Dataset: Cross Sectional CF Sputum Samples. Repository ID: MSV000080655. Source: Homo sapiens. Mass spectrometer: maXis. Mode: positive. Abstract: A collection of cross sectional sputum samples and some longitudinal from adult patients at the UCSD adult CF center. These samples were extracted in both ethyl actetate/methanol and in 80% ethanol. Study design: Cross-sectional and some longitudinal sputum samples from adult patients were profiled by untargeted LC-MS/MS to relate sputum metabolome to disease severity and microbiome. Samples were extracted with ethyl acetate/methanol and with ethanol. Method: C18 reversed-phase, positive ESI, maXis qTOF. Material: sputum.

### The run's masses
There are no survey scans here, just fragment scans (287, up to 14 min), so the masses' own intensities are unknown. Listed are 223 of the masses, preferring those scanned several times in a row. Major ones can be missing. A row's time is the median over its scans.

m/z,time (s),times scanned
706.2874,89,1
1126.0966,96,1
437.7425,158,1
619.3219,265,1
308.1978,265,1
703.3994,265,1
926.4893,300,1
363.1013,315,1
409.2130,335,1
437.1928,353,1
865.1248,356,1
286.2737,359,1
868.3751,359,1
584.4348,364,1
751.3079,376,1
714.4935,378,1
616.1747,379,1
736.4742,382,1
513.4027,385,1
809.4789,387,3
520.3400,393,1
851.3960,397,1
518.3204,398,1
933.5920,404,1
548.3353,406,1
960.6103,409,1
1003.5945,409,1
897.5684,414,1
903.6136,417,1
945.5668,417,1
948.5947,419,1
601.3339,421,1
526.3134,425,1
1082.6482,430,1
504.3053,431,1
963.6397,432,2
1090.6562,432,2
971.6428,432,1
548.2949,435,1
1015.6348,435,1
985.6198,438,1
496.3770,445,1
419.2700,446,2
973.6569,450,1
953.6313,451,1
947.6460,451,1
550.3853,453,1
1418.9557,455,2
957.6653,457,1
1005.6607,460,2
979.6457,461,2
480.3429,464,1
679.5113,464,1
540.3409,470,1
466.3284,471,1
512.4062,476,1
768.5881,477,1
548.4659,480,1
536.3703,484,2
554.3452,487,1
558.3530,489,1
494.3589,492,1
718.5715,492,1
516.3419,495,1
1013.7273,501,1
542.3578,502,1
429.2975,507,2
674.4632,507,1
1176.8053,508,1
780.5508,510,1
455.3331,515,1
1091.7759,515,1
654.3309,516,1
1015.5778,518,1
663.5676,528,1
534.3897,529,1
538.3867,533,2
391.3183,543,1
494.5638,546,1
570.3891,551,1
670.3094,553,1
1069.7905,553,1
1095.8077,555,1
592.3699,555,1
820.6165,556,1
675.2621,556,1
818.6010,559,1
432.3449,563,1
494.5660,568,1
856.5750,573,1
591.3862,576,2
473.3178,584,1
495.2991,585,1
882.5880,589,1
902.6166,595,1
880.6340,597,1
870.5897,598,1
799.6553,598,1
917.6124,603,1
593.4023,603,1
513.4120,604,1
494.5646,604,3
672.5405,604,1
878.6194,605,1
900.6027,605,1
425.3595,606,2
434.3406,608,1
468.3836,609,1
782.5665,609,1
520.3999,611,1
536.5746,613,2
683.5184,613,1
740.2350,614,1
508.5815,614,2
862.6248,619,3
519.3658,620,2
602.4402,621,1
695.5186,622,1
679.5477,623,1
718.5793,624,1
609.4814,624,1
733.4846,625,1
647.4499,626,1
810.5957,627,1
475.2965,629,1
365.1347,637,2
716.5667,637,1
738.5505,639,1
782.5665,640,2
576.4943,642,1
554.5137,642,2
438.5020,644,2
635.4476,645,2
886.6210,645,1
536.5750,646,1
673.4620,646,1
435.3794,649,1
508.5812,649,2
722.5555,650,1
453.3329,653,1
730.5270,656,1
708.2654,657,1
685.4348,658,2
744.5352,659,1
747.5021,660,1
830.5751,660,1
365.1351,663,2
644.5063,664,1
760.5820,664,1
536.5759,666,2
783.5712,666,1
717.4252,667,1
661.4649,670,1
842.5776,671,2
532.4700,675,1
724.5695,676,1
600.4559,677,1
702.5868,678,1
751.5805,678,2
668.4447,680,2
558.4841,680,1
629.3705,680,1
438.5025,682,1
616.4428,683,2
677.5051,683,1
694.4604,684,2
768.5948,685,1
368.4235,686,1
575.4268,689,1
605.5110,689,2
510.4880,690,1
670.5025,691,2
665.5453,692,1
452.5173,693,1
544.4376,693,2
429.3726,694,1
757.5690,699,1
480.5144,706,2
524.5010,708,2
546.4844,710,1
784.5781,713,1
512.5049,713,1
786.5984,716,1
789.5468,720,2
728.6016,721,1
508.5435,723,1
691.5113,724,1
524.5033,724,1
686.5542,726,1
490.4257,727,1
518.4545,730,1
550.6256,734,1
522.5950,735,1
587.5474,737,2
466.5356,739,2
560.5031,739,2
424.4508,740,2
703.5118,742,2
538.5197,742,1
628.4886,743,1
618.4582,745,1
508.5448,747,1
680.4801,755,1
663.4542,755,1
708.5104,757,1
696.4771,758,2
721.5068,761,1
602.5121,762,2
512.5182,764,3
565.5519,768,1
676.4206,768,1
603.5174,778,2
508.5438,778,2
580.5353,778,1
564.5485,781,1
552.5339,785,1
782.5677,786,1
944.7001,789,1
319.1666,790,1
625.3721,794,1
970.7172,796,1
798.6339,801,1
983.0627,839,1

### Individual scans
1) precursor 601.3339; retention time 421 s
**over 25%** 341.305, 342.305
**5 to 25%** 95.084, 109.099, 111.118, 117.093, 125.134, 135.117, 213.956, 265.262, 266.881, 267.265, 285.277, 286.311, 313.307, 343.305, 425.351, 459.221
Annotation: Likely the lipid LPI 18:0 (C27H53O12P, [M+H]+).
Assigned peaks: 341.305 C21H41O3+ | 285.277 C18H37O2+ | 135.117 C10H15+

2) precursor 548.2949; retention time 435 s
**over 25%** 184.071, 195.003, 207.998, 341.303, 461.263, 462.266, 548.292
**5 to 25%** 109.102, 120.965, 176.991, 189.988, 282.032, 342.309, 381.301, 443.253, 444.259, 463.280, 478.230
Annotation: A weak lead: LPS 18:0, C24H48NO9P, [M+Na]+.
Assigned peaks: 548.292 C24H48NNaO9P+ precursor | 381.301 C23H41O4+ | 341.303 C21H41O3+ | 207.998 C3H8NNaO6P+ | 195.003 C3H9NaO6P+ | 189.988 C3H6NNaO5P+ | 176.991 C3H7NaO5P+ | 109.102 C8H13+

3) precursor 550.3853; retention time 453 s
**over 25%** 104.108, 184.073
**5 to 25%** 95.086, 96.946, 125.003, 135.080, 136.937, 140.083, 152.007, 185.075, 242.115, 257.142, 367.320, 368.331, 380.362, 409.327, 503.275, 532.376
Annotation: LPC 20:1, C28H56NO7P, [M+H]+; lysophosphatidylcholine by its class-specific fragments.
Assigned peaks: 532.376 C28H55NO6P+ (H2O lost) | 368.331 C26H42N+ | 367.320 C23H43O3+ | 257.142 C16H19NO2+• | 242.115 C8H21NO5P+ | 184.073 C5H15NO4P+ | 135.080 C9H11O+ | 104.108 C5H14NO+ | 95.086 C7H11+

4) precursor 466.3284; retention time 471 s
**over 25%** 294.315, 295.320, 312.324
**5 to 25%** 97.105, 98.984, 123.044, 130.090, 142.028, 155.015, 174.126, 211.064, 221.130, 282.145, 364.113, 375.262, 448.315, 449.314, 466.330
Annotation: A weak lead: LPE O-18:1, C23H48NO6P, [M+H]+.
Assigned peaks: 466.330 C23H49NO6P+ precursor | 312.324 C20H42NO+ | 294.315 C20H40N+ | 282.145 C11H25NO5P+ | 221.130 C10H22O3P+ | 123.044 C7H7O2+ | 98.984 H4O4P+

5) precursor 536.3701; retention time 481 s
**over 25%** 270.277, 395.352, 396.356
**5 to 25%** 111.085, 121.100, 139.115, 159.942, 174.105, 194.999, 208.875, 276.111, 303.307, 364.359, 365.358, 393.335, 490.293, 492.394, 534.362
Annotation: Fragments are those of a lysophosphatidylethanolamine. Mass fits LPE 22:1, C27H54NO7P, as [M+H]+.
Assigned peaks: 395.352 C25H47O3+ | 393.335 C25H45O3+ | 364.359 C24H46NO+

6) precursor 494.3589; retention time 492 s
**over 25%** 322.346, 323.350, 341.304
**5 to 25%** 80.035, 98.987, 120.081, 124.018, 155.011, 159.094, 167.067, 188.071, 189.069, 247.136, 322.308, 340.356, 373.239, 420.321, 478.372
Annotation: A weak lead: LPE O-20:1, C25H52NO6P, [M+H]+. This scan alone may not settle the call.
Assigned peaks: 420.321 C22H47NO4P+ (C3H6O2 lost) | 341.304 C21H41O3+ | 340.356 C22H46NO+ | 322.346 C22H44N+ | 155.011 C3H8O5P+ | 120.081 C8H10N+ | 80.035 CH6NO3+

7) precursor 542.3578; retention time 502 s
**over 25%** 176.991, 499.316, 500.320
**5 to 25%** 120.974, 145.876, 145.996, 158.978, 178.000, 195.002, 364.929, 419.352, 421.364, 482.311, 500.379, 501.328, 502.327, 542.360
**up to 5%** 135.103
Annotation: A weak lead: LPE O-22:2, C27H54NO6P, [M+Na]+.
Assigned peaks: 542.360 C27H54NNaO6P+ precursor | 499.316 C25H49NaO6P+ (C2H5N lost) | 421.364 C25H50NaO3+ | 195.002 C3H9NaO6P+ | 176.991 C3H7NaO5P+

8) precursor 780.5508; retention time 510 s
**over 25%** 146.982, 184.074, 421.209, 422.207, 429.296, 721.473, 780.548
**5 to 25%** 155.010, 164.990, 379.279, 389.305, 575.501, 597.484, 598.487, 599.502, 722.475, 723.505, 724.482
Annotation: Likely the lipid PC 36:5 (C44H78NO8P, [M+H]+).
Assigned peaks: 780.548 C44H79NO8P+ precursor | 722.475 C40H69NO8P+ (C4H10 lost) | 599.502 C39H67O4+ | 575.501 C37H67O4+ | 429.296 C20H46O7P+ | 422.207 C22H33NO5P+ | 389.305 C25H41O3+ | 184.074 C5H15NO4P+ | 155.010 C3H8O5P+

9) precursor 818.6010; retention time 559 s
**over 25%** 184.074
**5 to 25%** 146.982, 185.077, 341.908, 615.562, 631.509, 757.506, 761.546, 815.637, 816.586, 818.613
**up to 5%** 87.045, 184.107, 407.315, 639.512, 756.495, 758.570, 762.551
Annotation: Likely the lipid PC O-40:7 (C48H84NO7P, [M+H]+).
Assigned peaks: 818.613 C48H85NO7P+ precursor | 761.546 C45H78O7P+ (C3H7N lost) | 407.315 C25H43O4+ | 184.074 C5H15NO4P+ | 87.045 C4H7O2+

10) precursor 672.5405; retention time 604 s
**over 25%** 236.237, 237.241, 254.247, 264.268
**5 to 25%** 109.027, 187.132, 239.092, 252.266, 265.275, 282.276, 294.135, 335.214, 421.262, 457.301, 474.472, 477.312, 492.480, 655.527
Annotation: Lipid: HexCer 32:1;O2 (C38H73NO8, [M+H]+).
Assigned peaks: 492.480 C32H62NO2+ | 457.301 C24H43NO7+• | 294.135 C15H20NO5+ | 264.268 C18H34N+ | 254.247 C16H32NO+ | 239.092 C12H15O5+ | 236.237 C16H30N+ | 187.132 C10H19O3+

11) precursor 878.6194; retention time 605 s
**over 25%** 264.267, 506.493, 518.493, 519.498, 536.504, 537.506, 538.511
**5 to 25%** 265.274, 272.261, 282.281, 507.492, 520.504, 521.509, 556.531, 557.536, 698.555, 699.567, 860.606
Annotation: A weak lead: Hex2Cer 34:1;O3, C46H87NO14, [M+H]+.
Assigned peaks: 860.606 C46H86NO13+ (H2O lost) | 698.555 C40H76NO8+ | 556.531 C34H70NO4+ | 536.504 C34H66NO3+ | 518.493 C34H64NO2+ | 506.493 C33H64NO2+ | 282.281 C18H36NO+ | 264.267 C18H34N+

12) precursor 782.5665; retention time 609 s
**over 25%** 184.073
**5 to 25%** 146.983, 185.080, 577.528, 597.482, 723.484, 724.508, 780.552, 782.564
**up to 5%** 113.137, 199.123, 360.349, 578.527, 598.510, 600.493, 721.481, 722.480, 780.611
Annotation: Likely the lipid PC 36:4 (C44H80NO8P, [M+H]+).
Assigned peaks: 782.564 C44H81NO8P+ precursor | 597.482 C32H70O7P+ | 577.528 C34H74O4P+ | 184.073 C5H15NO4P+

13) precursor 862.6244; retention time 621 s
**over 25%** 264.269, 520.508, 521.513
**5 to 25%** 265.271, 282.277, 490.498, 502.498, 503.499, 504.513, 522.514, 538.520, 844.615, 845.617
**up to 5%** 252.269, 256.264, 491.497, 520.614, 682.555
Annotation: C46H87NO13, seen as [M+H]+: Hex2Cer 18:1;O2/16:0.
Assigned peaks: 844.615 C46H86NO12+ (H2O lost) | 538.520 C34H68NO3+ | 520.508 C34H66NO2+ | 504.513 C34H66NO+ | 502.498 C34H64NO+ | 490.498 C33H64NO+ | 264.269 C18H34N+ | 256.264 C16H34NO+ | 252.269 C17H34N+

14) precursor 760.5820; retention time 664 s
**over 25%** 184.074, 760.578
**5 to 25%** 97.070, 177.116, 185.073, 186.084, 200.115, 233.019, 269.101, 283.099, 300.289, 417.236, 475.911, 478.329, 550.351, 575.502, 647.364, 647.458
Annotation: [M+H]+ of PC 34:1, C42H82NO8P (rule-based lipid annotation).
Assigned peaks: 760.578 C42H83NO8P+ precursor | 575.502 C37H67O4+ | 550.351 C27H53NO8P+ | 478.329 C24H49NO6P+ | 300.289 C18H38NO2+ | 184.074 C5H15NO4P+

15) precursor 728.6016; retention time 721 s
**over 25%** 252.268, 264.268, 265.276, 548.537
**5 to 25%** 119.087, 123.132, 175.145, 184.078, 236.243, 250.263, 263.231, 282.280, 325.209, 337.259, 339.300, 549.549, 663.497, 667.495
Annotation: [M+H]+ of HexCer 18:1;O2/18:0, C42H81NO8 (rule-based lipid annotation). Double-bond positions are not determined.
Assigned peaks: 548.537 C36H70NO2+ | 337.259 C17H37O6+ | 282.280 C18H36NO+ | 264.268 C18H34N+ | 252.268 C17H34N+

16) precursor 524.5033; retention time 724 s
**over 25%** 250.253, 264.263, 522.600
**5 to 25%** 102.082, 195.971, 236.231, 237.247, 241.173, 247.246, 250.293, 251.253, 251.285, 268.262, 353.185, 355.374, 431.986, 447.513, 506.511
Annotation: A weak lead: Cer 33:1;O2, C33H65NO3, [M+H]+.

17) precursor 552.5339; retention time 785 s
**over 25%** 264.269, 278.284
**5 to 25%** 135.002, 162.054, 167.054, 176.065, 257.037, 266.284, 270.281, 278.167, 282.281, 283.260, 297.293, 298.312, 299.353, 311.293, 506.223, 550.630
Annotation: A weak lead: Cer 35:1;O2, C35H69NO3, [M+H]+.

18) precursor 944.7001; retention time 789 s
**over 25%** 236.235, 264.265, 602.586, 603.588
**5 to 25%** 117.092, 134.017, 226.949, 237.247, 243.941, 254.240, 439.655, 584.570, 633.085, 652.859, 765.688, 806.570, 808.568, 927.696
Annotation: Likely the lipid Hex2Cer 40:2;O2 (C52H97NO13, [M+H]+). Much of the strong signal is not assigned to this ion.

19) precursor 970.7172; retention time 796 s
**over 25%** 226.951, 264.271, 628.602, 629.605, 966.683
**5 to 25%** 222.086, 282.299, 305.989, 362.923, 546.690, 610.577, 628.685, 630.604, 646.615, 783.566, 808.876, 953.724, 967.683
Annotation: Likely the lipid Hex2Cer 42:3;O2 (C54H99NO13, [M+H]+).

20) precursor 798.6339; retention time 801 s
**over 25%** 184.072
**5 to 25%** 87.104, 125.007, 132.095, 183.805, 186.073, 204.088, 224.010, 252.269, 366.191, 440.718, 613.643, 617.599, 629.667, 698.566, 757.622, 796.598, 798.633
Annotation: Lipid: PC O-38:3 (C46H88NO7P, [M+H]+).
Assigned peaks: 798.633 C46H89NO7P+ precursor | 698.566 C44H77NO3P+ | 252.269 C17H34N+ | 224.010 C9H7NO4P+ | 184.072 C5H15NO4P+

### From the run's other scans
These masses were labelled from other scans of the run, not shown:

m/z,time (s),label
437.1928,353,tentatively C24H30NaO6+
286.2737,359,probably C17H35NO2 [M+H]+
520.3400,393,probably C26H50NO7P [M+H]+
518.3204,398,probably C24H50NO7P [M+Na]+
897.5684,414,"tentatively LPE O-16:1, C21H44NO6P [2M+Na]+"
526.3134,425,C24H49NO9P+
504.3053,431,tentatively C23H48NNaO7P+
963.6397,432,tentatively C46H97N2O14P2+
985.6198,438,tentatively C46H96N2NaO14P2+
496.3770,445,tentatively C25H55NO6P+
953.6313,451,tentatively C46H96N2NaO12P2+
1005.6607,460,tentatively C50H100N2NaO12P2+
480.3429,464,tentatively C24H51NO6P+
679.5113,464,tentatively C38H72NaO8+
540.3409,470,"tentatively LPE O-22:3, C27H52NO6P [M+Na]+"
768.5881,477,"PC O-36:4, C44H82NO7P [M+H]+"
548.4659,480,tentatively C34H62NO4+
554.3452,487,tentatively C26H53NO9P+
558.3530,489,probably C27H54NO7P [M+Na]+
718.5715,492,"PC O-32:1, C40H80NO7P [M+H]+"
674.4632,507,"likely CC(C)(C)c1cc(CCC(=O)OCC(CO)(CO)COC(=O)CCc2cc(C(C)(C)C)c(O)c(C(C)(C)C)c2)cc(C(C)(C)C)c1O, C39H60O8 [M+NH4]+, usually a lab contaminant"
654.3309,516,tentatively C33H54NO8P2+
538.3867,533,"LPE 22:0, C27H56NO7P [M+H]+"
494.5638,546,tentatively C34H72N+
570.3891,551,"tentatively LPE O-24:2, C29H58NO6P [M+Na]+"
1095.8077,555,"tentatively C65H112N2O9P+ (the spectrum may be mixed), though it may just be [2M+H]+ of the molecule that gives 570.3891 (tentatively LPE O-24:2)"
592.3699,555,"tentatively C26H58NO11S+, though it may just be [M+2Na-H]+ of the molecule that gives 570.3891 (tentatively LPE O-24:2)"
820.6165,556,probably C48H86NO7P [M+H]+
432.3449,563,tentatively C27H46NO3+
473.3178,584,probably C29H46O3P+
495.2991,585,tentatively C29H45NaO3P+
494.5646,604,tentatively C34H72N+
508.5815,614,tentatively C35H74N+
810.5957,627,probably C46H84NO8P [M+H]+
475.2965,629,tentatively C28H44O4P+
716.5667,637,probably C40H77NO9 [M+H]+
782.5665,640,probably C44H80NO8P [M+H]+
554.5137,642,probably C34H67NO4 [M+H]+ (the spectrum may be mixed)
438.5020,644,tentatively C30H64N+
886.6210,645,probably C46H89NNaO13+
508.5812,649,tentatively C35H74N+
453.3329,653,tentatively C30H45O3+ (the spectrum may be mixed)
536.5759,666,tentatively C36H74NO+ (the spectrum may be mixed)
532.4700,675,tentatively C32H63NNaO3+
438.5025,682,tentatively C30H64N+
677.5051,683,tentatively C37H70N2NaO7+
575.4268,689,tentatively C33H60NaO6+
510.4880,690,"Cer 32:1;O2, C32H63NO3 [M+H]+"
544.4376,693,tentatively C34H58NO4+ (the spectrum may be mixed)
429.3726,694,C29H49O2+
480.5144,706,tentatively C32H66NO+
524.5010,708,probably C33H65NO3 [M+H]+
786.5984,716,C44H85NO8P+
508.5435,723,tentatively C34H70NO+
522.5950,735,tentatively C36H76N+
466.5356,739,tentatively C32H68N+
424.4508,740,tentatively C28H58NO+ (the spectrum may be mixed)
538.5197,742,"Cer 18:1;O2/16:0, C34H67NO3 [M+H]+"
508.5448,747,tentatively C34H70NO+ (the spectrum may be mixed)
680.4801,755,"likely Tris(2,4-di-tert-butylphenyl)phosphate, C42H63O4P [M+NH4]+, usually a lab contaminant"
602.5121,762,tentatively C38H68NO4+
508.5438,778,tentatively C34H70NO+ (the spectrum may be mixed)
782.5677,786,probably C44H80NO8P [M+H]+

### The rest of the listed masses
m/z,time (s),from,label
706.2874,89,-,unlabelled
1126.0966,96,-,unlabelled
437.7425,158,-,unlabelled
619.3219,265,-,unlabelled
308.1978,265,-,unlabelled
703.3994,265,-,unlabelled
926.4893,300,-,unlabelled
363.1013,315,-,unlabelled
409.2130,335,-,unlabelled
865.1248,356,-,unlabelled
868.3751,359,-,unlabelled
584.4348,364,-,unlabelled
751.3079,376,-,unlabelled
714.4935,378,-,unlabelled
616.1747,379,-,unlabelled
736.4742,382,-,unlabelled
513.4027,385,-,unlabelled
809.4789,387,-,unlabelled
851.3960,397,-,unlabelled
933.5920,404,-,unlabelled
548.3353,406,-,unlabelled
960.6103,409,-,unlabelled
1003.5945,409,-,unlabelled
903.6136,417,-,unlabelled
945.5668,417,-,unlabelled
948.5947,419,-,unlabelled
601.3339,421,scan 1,"likely LPI 18:0, C27H53O12P [M+H]+"
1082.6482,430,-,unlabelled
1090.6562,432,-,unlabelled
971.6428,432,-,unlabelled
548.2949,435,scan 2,"tentatively LPS 18:0, C24H48NO9P [M+Na]+"
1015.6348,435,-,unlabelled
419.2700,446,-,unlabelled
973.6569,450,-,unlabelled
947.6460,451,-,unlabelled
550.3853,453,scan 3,"LPC 20:1, C28H56NO7P [M+H]+"
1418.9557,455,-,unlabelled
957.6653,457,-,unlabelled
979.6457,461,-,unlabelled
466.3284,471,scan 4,"tentatively LPE O-18:1, C23H48NO6P [M+H]+"
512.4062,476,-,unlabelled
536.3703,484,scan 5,"LPE 22:1, C27H54NO7P [M+H]+"
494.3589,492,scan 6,"tentatively LPE O-20:1, C25H52NO6P [M+H]+"
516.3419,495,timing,probably [M+Na]+ of the molecule that gives 494.3589 (tentatively LPE O-20:1)
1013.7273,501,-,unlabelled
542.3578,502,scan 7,"tentatively LPE O-22:2, C27H54NO6P [M+Na]+"
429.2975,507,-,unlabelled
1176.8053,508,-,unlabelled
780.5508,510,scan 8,"likely PC 36:5, C44H78NO8P [M+H]+"
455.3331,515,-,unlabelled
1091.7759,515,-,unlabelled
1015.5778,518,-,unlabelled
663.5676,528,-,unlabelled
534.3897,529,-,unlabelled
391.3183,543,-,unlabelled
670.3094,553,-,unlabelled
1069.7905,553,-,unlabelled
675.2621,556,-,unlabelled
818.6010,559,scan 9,"likely PC O-40:7, C48H84NO7P [M+H]+"
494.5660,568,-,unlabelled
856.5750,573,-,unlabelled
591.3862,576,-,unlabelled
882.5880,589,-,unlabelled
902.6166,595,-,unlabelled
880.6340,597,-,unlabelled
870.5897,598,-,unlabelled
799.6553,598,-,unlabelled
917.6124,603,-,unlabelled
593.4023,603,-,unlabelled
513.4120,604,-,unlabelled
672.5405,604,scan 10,"HexCer 32:1;O2, C38H73NO8 [M+H]+"
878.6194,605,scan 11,"tentatively Hex2Cer 34:1;O3, C46H87NO14 [M+H]+"
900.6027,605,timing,probably [M+Na]+ of the molecule that gives 878.6194 (tentatively Hex2Cer 34:1;O3)
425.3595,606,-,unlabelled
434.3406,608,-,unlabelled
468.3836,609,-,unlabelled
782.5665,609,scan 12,"likely PC 36:4, C44H80NO8P [M+H]+"
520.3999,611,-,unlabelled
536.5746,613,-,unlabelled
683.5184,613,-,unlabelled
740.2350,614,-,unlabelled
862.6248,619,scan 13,"putatively Hex2Cer 18:1;O2/16:0, C46H87NO13 [M+H]+"
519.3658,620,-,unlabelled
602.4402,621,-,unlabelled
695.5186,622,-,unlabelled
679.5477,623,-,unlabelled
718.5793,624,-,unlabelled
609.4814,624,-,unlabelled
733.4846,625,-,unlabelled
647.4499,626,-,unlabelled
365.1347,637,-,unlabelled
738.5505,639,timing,probably [M+Na]+ of the molecule that gives 716.5667 (C40H77NO9)
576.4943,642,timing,probably [M+Na]+ of the molecule that gives 554.5137 (C34H67NO4)
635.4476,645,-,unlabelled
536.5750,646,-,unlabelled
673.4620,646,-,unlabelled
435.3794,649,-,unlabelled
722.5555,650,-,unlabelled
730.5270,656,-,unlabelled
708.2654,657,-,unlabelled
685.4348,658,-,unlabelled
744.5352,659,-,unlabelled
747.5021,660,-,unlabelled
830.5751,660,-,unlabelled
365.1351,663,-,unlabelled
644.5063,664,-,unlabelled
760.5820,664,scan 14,"PC 34:1, C42H82NO8P [M+H]+"
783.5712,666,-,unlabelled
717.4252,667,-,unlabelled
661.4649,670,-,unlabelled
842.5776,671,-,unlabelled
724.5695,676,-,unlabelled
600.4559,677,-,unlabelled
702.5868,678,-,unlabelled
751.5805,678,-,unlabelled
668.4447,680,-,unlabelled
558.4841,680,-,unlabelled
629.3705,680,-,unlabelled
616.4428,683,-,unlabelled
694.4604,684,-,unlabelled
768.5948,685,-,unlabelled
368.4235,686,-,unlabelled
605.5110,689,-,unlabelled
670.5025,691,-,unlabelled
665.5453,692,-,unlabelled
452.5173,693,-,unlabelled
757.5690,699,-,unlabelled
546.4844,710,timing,probably [M+Na]+ of the molecule that gives 524.5010 (C33H65NO3)
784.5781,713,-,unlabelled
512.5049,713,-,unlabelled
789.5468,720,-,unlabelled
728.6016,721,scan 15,"HexCer 18:1;O2/18:0, C42H81NO8 [M+H]+"
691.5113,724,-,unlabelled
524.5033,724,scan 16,"tentatively Cer 33:1;O2, C33H65NO3 [M+H]+"
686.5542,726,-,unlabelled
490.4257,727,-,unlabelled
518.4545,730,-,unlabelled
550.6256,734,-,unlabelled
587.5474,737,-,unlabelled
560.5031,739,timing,probably [M+Na]+ of the molecule that gives 538.5197 (Cer 18:1;O2/16:0)
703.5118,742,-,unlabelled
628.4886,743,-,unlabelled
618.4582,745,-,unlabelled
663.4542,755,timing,"probably [M+H]+ of the molecule that gives 680.4801 (likely Tris(2,4-di-tert-butylphenyl)phosphate), usually a lab contaminant"
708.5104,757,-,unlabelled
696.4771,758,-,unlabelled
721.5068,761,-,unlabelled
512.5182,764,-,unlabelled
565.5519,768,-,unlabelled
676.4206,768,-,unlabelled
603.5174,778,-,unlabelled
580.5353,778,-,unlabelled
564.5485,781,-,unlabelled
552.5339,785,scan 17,"tentatively Cer 35:1;O2, C35H69NO3 [M+H]+"
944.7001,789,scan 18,"likely Hex2Cer 40:2;O2, C52H97NO13 [M+H]+ (the spectrum may be mixed)"
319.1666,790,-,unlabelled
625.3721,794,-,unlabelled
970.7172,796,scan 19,"likely Hex2Cer 42:3;O2, C54H99NO13 [M+H]+"
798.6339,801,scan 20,"PC O-38:3, C46H88NO7P [M+H]+"
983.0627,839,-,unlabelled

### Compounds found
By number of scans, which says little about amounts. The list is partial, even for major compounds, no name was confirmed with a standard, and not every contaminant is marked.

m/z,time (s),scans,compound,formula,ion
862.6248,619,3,putatively Hex2Cer 18:1;O2/16:0,C46H87NO13,[M+H]+
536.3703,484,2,LPE 22:1,C27H54NO7P,[M+H]+
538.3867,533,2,LPE 22:0,C27H56NO7P,[M+H]+
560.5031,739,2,Cer 18:1;O2/16:0,C34H67NO3,probably [M+Na]+
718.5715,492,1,PC O-32:1,C40H80NO7P,[M+H]+
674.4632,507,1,"likely CC(C)(C)c1cc(CCC(=O)OCC(CO)(CO)COC(=O)CCc2cc(C(C)(C)C)c(O)c(C(C)(C)C)c2)cc(C(C)(C)C)c1O, usually a lab contaminant",C39H60O8,[M+NH4]+
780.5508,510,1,likely PC 36:5,C44H78NO8P,[M+H]+
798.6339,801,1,PC O-38:3,C46H88NO7P,[M+H]+
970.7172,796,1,likely Hex2Cer 42:3;O2,C54H99NO13,[M+H]+
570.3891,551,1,tentatively LPE O-24:2,C29H58NO6P,[M+Na]+
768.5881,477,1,PC O-36:4,C44H82NO7P,[M+H]+
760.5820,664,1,PC 34:1,C42H82NO8P,[M+H]+
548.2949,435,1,tentatively LPS 18:0,C24H48NO9P,[M+Na]+
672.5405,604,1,HexCer 32:1;O2,C38H73NO8,[M+H]+
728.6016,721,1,HexCer 18:1;O2/18:0,C42H81NO8,[M+H]+
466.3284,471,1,tentatively LPE O-18:1,C23H48NO6P,[M+H]+
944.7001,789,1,likely Hex2Cer 40:2;O2 (the spectrum may be mixed),C52H97NO13,[M+H]+
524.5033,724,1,tentatively Cer 33:1;O2,C33H65NO3,[M+H]+
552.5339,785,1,tentatively Cer 35:1;O2,C35H69NO3,[M+H]+
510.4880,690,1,Cer 32:1;O2,C32H63NO3,[M+H]+
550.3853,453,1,LPC 20:1,C28H56NO7P,[M+H]+
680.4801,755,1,"likely Tris(2,4-di-tert-butylphenyl)phosphate, usually a lab contaminant",C42H63O4P,[M+NH4]+
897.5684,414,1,tentatively LPE O-16:1,C21H44NO6P,[2M+Na]+
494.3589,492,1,tentatively LPE O-20:1,C25H52NO6P,[M+H]+
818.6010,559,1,likely PC O-40:7,C48H84NO7P,[M+H]+
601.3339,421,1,likely LPI 18:0,C27H53O12P,[M+H]+
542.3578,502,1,tentatively LPE O-22:2,C27H54NO6P,[M+Na]+
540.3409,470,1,tentatively LPE O-22:3,C27H52NO6P,[M+Na]+
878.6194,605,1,tentatively Hex2Cer 34:1;O3,C46H87NO14,[M+H]+
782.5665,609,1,likely PC 36:4,C44H80NO8P,[M+H]+